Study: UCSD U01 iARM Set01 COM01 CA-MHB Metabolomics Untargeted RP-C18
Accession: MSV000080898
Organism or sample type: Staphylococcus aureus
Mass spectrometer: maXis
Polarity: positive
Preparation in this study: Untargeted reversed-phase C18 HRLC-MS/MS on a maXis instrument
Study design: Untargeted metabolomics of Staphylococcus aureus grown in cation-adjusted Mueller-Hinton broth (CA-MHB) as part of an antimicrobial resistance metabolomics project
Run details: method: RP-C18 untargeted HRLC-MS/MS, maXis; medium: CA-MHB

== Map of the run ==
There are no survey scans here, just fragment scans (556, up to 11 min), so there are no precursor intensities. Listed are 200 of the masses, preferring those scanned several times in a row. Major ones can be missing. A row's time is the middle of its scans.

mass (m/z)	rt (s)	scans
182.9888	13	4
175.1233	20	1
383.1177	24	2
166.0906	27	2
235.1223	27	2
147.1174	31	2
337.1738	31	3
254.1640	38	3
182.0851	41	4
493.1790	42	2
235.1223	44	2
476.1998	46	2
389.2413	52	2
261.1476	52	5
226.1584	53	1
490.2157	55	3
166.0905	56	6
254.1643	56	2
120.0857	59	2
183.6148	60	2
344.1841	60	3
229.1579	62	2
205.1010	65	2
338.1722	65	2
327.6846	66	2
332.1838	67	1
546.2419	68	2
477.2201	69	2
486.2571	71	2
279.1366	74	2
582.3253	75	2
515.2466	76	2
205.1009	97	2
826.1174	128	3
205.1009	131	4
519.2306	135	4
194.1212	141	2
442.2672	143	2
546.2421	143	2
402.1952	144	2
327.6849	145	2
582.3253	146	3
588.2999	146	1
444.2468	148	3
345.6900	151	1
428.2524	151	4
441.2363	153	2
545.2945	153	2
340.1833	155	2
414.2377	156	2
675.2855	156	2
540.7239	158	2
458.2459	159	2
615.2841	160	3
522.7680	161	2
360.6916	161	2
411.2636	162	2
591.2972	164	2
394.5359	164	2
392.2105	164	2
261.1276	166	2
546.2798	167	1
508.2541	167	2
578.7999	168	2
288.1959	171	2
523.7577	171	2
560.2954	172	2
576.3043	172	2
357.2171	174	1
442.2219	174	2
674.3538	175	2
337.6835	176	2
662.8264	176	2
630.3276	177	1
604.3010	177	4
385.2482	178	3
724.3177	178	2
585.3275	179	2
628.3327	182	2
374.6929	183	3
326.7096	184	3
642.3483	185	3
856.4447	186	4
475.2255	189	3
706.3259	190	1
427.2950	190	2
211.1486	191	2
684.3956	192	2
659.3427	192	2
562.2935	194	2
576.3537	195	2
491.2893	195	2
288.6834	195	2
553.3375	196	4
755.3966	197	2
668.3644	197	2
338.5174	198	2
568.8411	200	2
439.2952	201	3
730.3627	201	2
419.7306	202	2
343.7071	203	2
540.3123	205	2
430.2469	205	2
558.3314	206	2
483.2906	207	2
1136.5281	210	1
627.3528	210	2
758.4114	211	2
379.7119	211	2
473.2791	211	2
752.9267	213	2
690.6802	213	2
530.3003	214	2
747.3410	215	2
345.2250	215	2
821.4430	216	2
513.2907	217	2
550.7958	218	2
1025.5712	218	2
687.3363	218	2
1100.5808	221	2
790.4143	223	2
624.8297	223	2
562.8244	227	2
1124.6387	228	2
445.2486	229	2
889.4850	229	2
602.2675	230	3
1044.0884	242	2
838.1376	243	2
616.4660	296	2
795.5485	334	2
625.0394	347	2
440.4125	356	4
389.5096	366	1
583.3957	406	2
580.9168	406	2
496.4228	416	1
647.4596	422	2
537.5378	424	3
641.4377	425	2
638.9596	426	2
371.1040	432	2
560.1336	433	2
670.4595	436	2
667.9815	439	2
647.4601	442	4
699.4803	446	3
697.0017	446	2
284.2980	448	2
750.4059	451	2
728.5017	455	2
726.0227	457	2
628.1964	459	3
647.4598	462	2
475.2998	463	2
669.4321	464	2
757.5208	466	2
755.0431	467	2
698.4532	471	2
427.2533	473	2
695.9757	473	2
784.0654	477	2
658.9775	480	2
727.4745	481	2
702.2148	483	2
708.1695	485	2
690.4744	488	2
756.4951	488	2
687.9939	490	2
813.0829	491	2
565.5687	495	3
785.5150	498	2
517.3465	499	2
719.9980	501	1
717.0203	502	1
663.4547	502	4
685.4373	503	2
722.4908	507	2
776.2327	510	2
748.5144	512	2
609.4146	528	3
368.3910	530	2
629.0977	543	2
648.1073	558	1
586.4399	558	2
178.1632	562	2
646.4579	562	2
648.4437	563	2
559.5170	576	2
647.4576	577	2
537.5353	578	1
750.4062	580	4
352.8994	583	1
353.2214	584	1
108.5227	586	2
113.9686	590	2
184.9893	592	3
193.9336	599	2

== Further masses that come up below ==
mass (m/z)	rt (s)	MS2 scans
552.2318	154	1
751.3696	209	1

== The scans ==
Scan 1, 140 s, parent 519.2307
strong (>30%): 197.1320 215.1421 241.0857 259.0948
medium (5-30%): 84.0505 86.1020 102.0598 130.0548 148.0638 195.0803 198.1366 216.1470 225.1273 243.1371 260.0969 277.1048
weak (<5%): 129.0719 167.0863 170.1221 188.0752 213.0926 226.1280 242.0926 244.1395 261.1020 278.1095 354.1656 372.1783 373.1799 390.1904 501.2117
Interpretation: Peaks explained: 277.1048 C10H17N2O7+, 243.1371 C16H19O2+, 241.0857 C15H13O3+, 225.1273 C16H17O+, 197.1320 C15H17+, 195.0803 C14H11O+. C21H35N4O11+; most likely C21H34N4O11 as [M+H]+. No structure assigned. Class: Polypeptides.
Chance of each structure for C21H34N4O11 [M+H]+:
15% CC(C)CC(NC(=O)C(N)CCC(=O)O)C(=O)NC(CCC(=O)O)C(=O)NC(CCC(=O)O)C(=O)O (in silico)
85% something else

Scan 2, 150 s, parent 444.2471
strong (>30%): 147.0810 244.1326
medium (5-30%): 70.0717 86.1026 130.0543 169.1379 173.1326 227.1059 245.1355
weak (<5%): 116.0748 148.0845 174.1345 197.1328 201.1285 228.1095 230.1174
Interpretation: Assigned product ions: 244.1326 C15H18NO2+, 173.1326 C13H17+, 147.0810 C10H11O+. C19H34N5O7+; most likely C19H33N5O7 as [M+H]+. No structure assigned.
Chance of each structure for C19H33N5O7 [M+H]+:
13% CCC(C)C(NC(=O)C(N)CO)C(=O)N1CCCC1C(=O)NC(CCC(N)=O)C(=O)O (in silico)
6% CC(C)CC(NC(=O)C(N)CO)C(=O)N1CCCC1C(=O)NC(CCC(N)=O)C(=O)O (in silico)
81% something else

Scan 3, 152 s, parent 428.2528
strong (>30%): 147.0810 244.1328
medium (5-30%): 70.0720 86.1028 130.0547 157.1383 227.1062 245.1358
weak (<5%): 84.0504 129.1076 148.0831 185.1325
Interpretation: Fragments: 227.1062 C15H15O2+, 147.0810 C10H11O+. C19H34N5O6+; most likely C19H33N5O6 as [M+H]+. No structure assigned.
Chance of each structure for C19H33N5O6 [M+H]+:
13% CCC(C)C(NC(=O)C(C)N)C(=O)N1CCCC1C(=O)NC(CCC(N)=O)C(=O)O (in silico)
8% CC(C)CC(NC(=O)C(C)N)C(=O)N1CCCC1C(=O)NC(CCC(N)=O)C(=O)O (in silico)
79% something else

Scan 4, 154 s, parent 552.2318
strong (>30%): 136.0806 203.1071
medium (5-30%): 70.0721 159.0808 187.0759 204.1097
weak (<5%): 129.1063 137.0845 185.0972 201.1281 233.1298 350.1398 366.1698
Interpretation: Tentatively CC(NC(=O)C(N)CC(=O)O)C(=O)NC(Cc1ccc(O)cc1)C(=O)N1CCCC1C(=O)NC(CO)C(=O)O or a related isomer (C24H33N5O10, [M+H]+). Class: Polypeptides.

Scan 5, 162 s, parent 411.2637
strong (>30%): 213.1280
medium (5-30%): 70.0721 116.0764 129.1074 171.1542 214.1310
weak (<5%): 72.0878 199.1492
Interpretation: Tentatively CC(C)C(N)C(=O)NC(C(=O)N1CCCC1C(=O)N1CCCC1C(=O)O)C(C)C or a related isomer (C20H34N4O5, [M+H]+). This scan alone may not settle the call.

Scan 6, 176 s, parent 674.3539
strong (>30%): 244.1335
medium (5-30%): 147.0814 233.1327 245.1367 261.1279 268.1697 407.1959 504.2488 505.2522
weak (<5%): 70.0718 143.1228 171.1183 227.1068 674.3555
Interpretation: Assigned ions: 261.1279 C19H17O+, 244.1335 C15H18NO2+, 233.1327 C18H17+, 147.0814 C10H11O+. Tentatively CC(N)C(=O)NC(C(=O)N1CCCC1C(=O)NC(Cc1ccc(O)cc1)C(=O)N1CCCC1C(=O)NC(CCC(N)=O)C(=O)O)C(C)C or a related isomer (C32H47N7O9, [M+H]+).

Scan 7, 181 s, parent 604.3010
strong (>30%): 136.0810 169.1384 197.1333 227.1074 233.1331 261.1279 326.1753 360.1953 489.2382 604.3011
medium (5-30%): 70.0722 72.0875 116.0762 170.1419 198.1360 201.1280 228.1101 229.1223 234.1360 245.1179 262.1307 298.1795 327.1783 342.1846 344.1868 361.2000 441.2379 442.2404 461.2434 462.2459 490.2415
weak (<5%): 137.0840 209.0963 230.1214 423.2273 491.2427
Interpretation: Fragments: 326.1753 C20H24NO3+, 261.1279 C19H17O+, 227.1074 C15H15O2+. [M+H]+ of C29H41N5O9; probably beta-casochemotide-1, CC(C)C(NC(=O)C1CCCN1C(=O)C(N)Cc1ccc(O)cc1)C(=O)NC(CCC(=O)O)C(=O)N1CCCC1C(=O)O or a near isomer. Class: Polypeptides.

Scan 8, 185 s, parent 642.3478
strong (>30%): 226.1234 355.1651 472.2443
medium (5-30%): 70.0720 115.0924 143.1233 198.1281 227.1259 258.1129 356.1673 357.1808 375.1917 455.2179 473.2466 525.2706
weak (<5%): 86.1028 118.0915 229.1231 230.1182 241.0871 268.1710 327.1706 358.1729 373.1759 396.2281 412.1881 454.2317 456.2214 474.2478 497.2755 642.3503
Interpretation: Assigned product ions: 455.2179 C25H31N2O6+, 357.1808 C20H25N2O4+, 226.1234 C15H16NO+, 198.1281 C14H16N+. C28H48N7O10+; most likely C28H47N7O10 as [M+H]+. No structure assigned.

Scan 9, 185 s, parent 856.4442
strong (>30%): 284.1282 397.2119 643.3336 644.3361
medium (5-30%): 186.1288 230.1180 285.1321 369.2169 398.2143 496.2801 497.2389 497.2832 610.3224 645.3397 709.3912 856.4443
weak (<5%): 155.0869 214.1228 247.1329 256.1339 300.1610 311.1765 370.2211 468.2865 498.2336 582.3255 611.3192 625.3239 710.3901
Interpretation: Fragments: 284.1282 C17H18NO3+, 230.1180 C14H16NO2+, 214.1228 C14H16NO+, 186.1288 C13H16N+, 155.0869 C12H11+. C37H62N9O14+; most likely C37H61N9O14 as [M+H]+. No structure assigned. Class: Carboxylic acids and derivatives.
Chance of each structure for C37H61N9O14 [M+H]+:
7% CCC(C)C(NC(=O)C(CCC(=O)O)NC(=O)CNC(=O)C1CCCN1C(=O)C(NC(=O)C(N)CC(N)=O)C(C)C)C(=O)NC(C(=O)NC(CCC(=O)O)C(=O)O)C(C)C (in silico)
4% CC(C)CC(NC(=O)C(CCC(=O)O)NC(=O)CNC(=O)C1CCCN1C(=O)C(NC(=O)C(N)CC(N)=O)C(C)C)C(=O)NC(C(=O)NC(CCC(=O)O)C(=O)O)C(C)C (in silico)
89% something else

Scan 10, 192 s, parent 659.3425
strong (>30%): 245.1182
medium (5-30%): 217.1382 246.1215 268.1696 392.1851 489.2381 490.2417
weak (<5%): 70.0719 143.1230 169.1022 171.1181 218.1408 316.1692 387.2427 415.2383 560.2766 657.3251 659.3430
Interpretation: Peaks explained: 268.1696 C18H22NO+, 245.1182 C15H17O3+, 171.1181 C13H15+. [M+H]+ of C32H46N6O9; probably CC(NC(=O)C(N)C(C)C)C(=O)N1CCCC1C(=O)NC(Cc1ccccc1)C(=O)N1CCCC1C(=O)NC(CCC(=O)O)C(=O)O or a near isomer. Class: Carboxylic acids and derivatives.

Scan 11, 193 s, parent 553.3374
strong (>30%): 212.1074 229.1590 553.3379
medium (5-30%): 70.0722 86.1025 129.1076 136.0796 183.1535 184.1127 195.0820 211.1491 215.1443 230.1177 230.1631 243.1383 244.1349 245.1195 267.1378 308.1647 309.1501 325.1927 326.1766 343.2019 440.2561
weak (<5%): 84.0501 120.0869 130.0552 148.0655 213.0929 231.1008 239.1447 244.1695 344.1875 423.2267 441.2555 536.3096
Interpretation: Assigned ions: 229.1590 C16H21O+, 212.1074 C14H14NO+. C26H45N6O7+; most likely C26H44N6O7 as [M+H]+. No structure assigned.

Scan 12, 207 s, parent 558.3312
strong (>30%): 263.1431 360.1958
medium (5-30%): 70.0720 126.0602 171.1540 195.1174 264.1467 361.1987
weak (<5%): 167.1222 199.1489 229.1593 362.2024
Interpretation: Assigned product ions: 263.1431 C19H19O+, 199.1489 C15H19+, 195.1174 C15H15+. [M+H]+ of C29H43N5O6; probably CC(C)C(N)C(=O)NC(C(=O)N1CCCC1C(=O)N1CCCC1C(=O)NC(Cc1ccccc1)C(=O)O)C(C)C or a near isomer. Class: Polypeptides.

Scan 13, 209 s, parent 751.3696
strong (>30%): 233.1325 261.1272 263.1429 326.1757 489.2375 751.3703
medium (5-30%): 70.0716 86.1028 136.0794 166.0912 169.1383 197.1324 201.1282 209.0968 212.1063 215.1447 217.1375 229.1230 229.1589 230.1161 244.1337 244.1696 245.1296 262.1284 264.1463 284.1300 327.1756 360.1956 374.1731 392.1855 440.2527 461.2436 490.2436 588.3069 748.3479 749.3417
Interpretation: Assigned product ions: 326.1757 C20H24NO3+, 263.1429 C19H19O+, 261.1272 C19H17O+. [M+H]+ of C38H50N6O10; probably CC(C)C(NC(=O)C1CCCN1C(=O)C(N)Cc1ccc(O)cc1)C(=O)NC(CCC(=O)O)C(=O)N1CCCC1C(=O)NC(Cc1ccccc1)C(=O)O or a near isomer. Class: Carboxylic acids and derivatives.

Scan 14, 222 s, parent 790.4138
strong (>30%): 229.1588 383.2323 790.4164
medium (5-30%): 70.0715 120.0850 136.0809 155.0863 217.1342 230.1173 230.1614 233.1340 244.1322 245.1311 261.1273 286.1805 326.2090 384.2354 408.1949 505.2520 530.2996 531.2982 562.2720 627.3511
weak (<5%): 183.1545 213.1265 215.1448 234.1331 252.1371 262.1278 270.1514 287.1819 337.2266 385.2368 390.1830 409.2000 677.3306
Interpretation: Peaks explained: 261.1273 C19H17O+, 229.1588 C16H21O+. [M+H]+ of C41H55N7O9; probably CCC(C)C(NC(=O)C1CCCN1C(=O)CNC(=O)C1CCCN1C(=O)C(Cc1ccccc1)NC(=O)C1CCCN1C(=O)C(N)Cc1ccc(O)cc1)C(=O)O or a near isomer.

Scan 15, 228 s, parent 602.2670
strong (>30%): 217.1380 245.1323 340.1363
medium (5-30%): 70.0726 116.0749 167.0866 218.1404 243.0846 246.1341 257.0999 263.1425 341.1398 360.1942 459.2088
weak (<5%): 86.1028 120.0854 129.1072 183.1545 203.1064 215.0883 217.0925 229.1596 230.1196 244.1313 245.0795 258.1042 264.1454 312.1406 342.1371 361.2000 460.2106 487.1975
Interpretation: Peaks explained: 340.1363 C20H22NO2S+, 217.1380 C10H21N2OS+, 167.0866 C13H11+. C29H40N5O7S+; most likely C29H39N5O7S as [M+H]+. No structure assigned.
Chance of each structure for C29H39N5O7S [M+H]+:
22% CSCCC(NC(=O)C1CCC(=O)N1)C(=O)N1CCCC1C(=O)NC(Cc1ccccc1)C(=O)N1CCCC1C(=O)O (in silico)
78% something else

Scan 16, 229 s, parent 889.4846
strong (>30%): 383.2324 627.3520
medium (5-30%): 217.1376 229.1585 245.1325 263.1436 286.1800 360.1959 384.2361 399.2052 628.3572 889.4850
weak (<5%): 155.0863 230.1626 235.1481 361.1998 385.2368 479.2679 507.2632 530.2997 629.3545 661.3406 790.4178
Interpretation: Fragments: 263.1436 C19H19O+, 235.1481 C18H19+, 229.1585 C16H21O+. Tentatively CCC(C)C(NC(=O)C1CCCN1C(=O)CNC(=O)C1CCCN1C(=O)C(Cc1ccccc1)NC(=O)C1CCCN1C(=O)C(Cc1ccc(O)cc1)NC(=O)C(N)C(C)C)C(=O)O or a related isomer (C46H64N8O10, [M+H]+). Class: Carboxylic acids and derivatives.
Chance of each structure for C46H64N8O10 [M+H]+:
38% CCC(C)C(NC(=O)C1CCCN1C(=O)CNC(=O)C1CCCN1C(=O)C(Cc1ccccc1)NC(=O)C1CCCN1C(=O)C(Cc1ccc(O)cc1)NC(=O)C(N)C(C)C)C(=O)O
62% something else

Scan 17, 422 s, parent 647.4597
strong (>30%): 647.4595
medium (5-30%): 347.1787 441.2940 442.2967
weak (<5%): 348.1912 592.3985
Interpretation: [M+H]+ of C42H63O3P; best candidate, uncertain: Irgafos 168, CC(C)(C)c1ccc(OP(Oc2ccc(C(C)(C)C)cc2C(C)(C)C)Oc2ccc(C(C)(C)C)cc2C(C)(C)C)c(C(C)(C)C)c1. Class: Benzene and substituted derivatives.
Chance of each structure for C42H63O3P [M+H]+:
68% Irgafos 168, CC(C)(C)c1ccc(OP(Oc2ccc(C(C)(C)C)cc2C(C)(C)C)Oc2ccc(C(C)(C)C)cc2C(C)(C)C)c(C(C)(C)C)c1
5% CC(C)(C)C1=CC(C(C)(C)C)C(OP(Oc2ccc(C(C)(C)C)cc2C(C)(C)C)Oc2ccc(C(C)(C)C)cc2C(C)(C)C)=C=C1
4% tris(2,6-ditert-butylphenyl) phosphite, CC(C)(C)c1cccc(C(C)(C)C)c1OP(Oc1c(C(C)(C)C)cccc1C(C)(C)C)Oc1c(C(C)(C)C)cccc1C(C)(C)C
23% something else

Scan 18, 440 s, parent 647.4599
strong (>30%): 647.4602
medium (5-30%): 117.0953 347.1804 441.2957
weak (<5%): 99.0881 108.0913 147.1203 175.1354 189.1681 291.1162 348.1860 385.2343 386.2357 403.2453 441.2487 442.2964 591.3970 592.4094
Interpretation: C42H64O3P+; most likely C42H63O3P as [M+H]+. No structure assigned.
Chance of each structure for C42H63O3P [M+H]+:
27% Irgafos 168, CC(C)(C)c1ccc(OP(Oc2ccc(C(C)(C)C)cc2C(C)(C)C)Oc2ccc(C(C)(C)C)cc2C(C)(C)C)c(C(C)(C)C)c1
6% tris(3,5-ditert-butylphenyl) phosphite, CC(C)(C)c1cc(OP(Oc2cc(C(C)(C)C)cc(C(C)(C)C)c2)Oc2cc(C(C)(C)C)cc(C(C)(C)C)c2)cc(C(C)(C)C)c1
67% something else

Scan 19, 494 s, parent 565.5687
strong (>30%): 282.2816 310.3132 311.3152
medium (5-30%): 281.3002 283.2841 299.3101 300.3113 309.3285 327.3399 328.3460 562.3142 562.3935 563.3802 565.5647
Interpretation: Fragment formulas: 327.3399 C20H43N2O+, 310.3132 C20H40NO+, 309.3285 C20H41N2+, 282.2816 C18H36NO+. [M+H]+ of C36H72N2O2; probably N-[2-(hexadecanoylamino)ethyl]octadecanamide, CCCCCCCCCCCCCCCCCC(=O)NCCNC(=O)CCCCCCCCCCCCCCC or a near isomer. Class: Fatty Acyls.

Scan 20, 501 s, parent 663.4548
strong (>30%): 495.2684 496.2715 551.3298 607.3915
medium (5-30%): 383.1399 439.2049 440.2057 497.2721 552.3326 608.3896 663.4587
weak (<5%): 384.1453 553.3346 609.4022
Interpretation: Assigned product ions: 609.4022 C38H58O4P+, 607.3915 C38H56O4P+, 551.3298 C34H48O4P+, 495.2684 C30H40O4P+, 439.2049 C26H32O4P+, 383.1399 C22H24O4P+. Putatively Tris(2,4-di-tert-butylphenyl)phosphate (C42H63O4P, [M+H]+): CC(C)(C)c1ccc(OP(=O)(Oc2ccc(C(C)(C)C)cc2C(C)(C)C)Oc2ccc(C(C)(C)C)cc2C(C)(C)C)c(C(C)(C)C)c1. (Organic acids and derivatives / Organic phosphoric acids and derivatives)

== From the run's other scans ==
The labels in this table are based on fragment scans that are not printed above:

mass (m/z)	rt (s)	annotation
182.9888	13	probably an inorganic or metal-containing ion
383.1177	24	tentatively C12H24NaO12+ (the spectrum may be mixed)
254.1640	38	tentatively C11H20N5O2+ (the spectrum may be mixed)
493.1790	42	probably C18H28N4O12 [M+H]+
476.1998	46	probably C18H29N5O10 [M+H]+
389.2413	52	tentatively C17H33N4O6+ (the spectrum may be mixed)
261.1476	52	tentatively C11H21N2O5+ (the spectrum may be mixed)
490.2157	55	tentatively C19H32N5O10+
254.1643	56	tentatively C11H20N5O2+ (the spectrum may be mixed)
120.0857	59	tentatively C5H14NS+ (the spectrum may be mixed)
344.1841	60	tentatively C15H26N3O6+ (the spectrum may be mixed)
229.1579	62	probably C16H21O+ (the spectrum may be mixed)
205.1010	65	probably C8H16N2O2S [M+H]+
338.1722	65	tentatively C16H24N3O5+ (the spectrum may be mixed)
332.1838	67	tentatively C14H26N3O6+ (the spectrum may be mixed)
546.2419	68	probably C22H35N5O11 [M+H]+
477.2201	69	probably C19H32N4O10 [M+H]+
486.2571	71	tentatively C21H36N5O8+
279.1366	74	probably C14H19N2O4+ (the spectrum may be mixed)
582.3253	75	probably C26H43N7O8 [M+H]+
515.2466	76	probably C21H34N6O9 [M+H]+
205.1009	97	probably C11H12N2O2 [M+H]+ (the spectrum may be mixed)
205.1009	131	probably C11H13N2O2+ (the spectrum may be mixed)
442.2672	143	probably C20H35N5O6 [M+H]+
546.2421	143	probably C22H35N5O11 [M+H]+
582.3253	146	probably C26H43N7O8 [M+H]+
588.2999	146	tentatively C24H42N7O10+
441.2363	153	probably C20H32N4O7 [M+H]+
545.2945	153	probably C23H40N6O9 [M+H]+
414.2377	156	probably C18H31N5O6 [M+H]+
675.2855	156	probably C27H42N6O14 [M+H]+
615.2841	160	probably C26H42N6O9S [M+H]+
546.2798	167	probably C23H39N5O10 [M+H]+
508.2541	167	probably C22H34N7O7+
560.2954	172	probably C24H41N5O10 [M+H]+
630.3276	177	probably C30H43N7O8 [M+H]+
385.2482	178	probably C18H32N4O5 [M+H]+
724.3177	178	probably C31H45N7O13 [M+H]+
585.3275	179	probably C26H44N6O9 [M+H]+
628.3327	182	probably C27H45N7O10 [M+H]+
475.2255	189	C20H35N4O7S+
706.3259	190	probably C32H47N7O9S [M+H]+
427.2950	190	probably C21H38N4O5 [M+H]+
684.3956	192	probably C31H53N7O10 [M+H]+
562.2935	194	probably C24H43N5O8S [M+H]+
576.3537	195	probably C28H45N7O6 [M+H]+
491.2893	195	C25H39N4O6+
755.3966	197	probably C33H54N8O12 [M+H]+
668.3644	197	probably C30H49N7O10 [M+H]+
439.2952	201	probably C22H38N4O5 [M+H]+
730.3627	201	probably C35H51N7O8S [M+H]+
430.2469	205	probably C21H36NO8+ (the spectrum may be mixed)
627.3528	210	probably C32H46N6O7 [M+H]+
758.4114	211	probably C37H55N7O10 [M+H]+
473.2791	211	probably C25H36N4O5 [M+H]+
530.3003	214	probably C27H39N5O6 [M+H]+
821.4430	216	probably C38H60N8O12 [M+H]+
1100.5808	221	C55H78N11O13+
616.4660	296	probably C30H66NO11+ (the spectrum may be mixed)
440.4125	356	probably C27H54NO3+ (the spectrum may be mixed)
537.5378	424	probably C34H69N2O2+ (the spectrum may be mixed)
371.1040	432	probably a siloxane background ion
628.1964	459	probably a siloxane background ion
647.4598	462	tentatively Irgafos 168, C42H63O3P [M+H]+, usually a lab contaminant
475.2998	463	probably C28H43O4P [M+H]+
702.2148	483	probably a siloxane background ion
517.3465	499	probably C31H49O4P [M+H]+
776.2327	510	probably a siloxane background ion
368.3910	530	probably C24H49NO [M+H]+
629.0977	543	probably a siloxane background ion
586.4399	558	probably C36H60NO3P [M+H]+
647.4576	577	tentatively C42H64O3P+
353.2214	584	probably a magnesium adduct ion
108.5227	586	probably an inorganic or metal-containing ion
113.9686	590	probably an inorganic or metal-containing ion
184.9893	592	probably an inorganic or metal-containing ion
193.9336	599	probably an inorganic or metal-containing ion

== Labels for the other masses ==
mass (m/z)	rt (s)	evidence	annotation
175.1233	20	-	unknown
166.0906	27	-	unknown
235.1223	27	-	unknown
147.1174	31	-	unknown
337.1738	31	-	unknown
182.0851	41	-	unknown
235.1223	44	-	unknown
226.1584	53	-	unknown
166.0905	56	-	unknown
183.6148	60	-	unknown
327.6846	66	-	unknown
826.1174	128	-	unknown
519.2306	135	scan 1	probably C21H34N4O11 [M+H]+
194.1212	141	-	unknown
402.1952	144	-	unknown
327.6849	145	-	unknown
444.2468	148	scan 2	probably C19H33N5O7 [M+H]+
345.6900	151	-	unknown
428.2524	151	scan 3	probably C19H33N5O6 [M+H]+
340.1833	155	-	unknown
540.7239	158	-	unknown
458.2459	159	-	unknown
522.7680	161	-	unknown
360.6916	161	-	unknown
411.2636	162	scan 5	tentatively CC(C)C(N)C(=O)NC(C(=O)N1CCCC1C(=O)N1CCCC1C(=O)O)C(C)C or an isomer, C20H34N4O5 [M+H]+
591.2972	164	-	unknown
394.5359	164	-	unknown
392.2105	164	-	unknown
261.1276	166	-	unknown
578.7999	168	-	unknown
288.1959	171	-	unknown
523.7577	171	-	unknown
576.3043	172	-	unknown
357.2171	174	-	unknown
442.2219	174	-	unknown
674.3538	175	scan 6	tentatively CC(N)C(=O)NC(C(=O)N1CCCC1C(=O)NC(Cc1ccc(O)cc1)C(=O)N1CCCC1C(=O)NC(CCC(N)=O)C(=O)O)C(C)C or an isomer, C32H47N7O9 [M+H]+
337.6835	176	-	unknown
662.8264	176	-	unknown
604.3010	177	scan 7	likely beta-casochemotide-1 or an isomer, C29H41N5O9 [M+H]+
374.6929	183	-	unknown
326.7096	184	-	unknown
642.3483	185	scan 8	probably C28H47N7O10 [M+H]+
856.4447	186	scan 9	probably C37H61N9O14 [M+H]+
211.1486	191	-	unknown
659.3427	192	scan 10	likely CC(NC(=O)C(N)C(C)C)C(=O)N1CCCC1C(=O)NC(Cc1ccccc1)C(=O)N1CCCC1C(=O)NC(CCC(=O)O)C(=O)O or an isomer, C32H46N6O9 [M+H]+
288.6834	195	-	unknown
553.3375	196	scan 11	probably C26H44N6O7 [M+H]+
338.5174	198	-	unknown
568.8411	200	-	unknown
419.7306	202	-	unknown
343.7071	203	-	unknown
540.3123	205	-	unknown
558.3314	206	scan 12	likely CC(C)C(N)C(=O)NC(C(=O)N1CCCC1C(=O)N1CCCC1C(=O)NC(Cc1ccccc1)C(=O)O)C(C)C or an isomer, C29H43N5O6 [M+H]+
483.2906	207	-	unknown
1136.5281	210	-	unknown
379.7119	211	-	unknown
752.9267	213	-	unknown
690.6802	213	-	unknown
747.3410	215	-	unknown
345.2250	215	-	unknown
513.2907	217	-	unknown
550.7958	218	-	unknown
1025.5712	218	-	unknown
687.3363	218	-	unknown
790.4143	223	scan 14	likely CCC(C)C(NC(=O)C1CCCN1C(=O)CNC(=O)C1CCCN1C(=O)C(Cc1ccccc1)NC(=O)C1CCCN1C(=O)C(N)Cc1ccc(O)cc1)C(=O)O or an isomer, C41H55N7O9 [M+H]+
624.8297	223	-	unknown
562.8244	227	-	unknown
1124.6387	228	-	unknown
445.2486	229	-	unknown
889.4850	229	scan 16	tentatively CCC(C)C(NC(=O)C1CCCN1C(=O)CNC(=O)C1CCCN1C(=O)C(Cc1ccccc1)NC(=O)C1CCCN1C(=O)C(Cc1ccc(O)cc1)NC(=O)C(N)C(C)C)C(=O)O or an isomer, C46H64N8O10 [M+H]+
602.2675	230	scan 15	probably C29H39N5O7S [M+H]+
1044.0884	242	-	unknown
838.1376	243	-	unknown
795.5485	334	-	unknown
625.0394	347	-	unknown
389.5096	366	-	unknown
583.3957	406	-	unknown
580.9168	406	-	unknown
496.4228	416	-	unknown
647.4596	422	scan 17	tentatively Irgafos 168, C42H63O3P [M+H]+, usually a lab contaminant
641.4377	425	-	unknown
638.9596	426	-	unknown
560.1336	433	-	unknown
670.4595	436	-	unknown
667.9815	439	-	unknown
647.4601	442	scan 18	probably C42H63O3P [M+H]+
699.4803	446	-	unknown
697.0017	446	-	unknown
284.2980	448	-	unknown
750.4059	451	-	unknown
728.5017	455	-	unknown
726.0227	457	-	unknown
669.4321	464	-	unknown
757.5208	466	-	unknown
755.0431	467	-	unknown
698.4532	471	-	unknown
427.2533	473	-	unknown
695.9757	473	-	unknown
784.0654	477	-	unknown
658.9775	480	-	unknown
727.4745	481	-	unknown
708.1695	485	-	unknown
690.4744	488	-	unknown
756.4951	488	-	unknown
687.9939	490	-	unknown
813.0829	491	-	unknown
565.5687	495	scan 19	likely N-[2-(hexadecanoylamino)ethyl]octadecanamide or an isomer, C36H72N2O2 [M+H]+, usually a lab contaminant
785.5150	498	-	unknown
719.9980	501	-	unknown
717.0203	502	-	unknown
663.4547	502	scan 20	putatively Tris(2,4-di-tert-butylphenyl)phosphate, C42H63O4P [M+H]+, usually a lab contaminant
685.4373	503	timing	probably [M+Na]+ of the molecule that gives 663.4547 (putatively Tris(2,4-di-tert-butylphenyl)phosphate), usually a lab contaminant
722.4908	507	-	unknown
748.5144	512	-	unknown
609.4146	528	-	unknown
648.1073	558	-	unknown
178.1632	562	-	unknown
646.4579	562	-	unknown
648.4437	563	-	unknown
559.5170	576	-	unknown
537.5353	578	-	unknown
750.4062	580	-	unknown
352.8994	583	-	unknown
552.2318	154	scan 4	tentatively CC(NC(=O)C(N)CC(=O)O)C(=O)NC(Cc1ccc(O)cc1)C(=O)N1CCCC1C(=O)NC(CO)C(=O)O or an isomer, C24H33N5O10 [M+H]+
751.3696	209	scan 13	likely CC(C)C(NC(=O)C1CCCN1C(=O)C(N)Cc1ccc(O)cc1)C(=O)NC(CCC(=O)O)C(=O)N1CCCC1C(=O)NC(Cc1ccccc1)C(=O)O or an isomer, C38H50N6O10 [M+H]+

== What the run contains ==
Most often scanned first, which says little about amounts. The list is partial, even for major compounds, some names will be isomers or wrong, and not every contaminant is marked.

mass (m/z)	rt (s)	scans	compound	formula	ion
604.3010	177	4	likely beta-casochemotide-1 or an isomer	C29H41N5O9	[M+H]+
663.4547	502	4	putatively Tris(2,4-di-tert-butylphenyl)phosphate, usually a lab contaminant	C42H63O4P	[M+H]+
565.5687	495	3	likely N-[2-(hexadecanoylamino)ethyl]octadecanamide or an isomer, usually a lab contaminant	C36H72N2O2	[M+H]+
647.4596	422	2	tentatively Irgafos 168, usually a lab contaminant	C42H63O3P	[M+H]+
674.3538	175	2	tentatively CC(N)C(=O)NC(C(=O)N1CCCC1C(=O)NC(Cc1ccc(O)cc1)C(=O)N1CCCC1C(=O)NC(CCC(N)=O)C(=O)O)C(C)C or an isomer	C32H47N7O9	[M+H]+
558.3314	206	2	likely CC(C)C(N)C(=O)NC(C(=O)N1CCCC1C(=O)N1CCCC1C(=O)NC(Cc1ccccc1)C(=O)O)C(C)C or an isomer	C29H43N5O6	[M+H]+
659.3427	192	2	likely CC(NC(=O)C(N)C(C)C)C(=O)N1CCCC1C(=O)NC(Cc1ccccc1)C(=O)N1CCCC1C(=O)NC(CCC(=O)O)C(=O)O or an isomer	C32H46N6O9	[M+H]+
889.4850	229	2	tentatively CCC(C)C(NC(=O)C1CCCN1C(=O)CNC(=O)C1CCCN1C(=O)C(Cc1ccccc1)NC(=O)C1CCCN1C(=O)C(Cc1ccc(O)cc1)NC(=O)C(N)C(C)C)C(=O)O or an isomer	C46H64N8O10	[M+H]+
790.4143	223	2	likely CCC(C)C(NC(=O)C1CCCN1C(=O)CNC(=O)C1CCCN1C(=O)C(Cc1ccccc1)NC(=O)C1CCCN1C(=O)C(N)Cc1ccc(O)cc1)C(=O)O or an isomer	C41H55N7O9	[M+H]+
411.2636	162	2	tentatively CC(C)C(N)C(=O)NC(C(=O)N1CCCC1C(=O)N1CCCC1C(=O)O)C(C)C or an isomer	C20H34N4O5	[M+H]+
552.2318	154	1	tentatively CC(NC(=O)C(N)CC(=O)O)C(=O)NC(Cc1ccc(O)cc1)C(=O)N1CCCC1C(=O)NC(CO)C(=O)O or an isomer	C24H33N5O10	[M+H]+
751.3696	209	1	likely CC(C)C(NC(=O)C1CCCN1C(=O)C(N)Cc1ccc(O)cc1)C(=O)NC(CCC(=O)O)C(=O)N1CCCC1C(=O)NC(Cc1ccccc1)C(=O)O or an isomer	C38H50N6O10	[M+H]+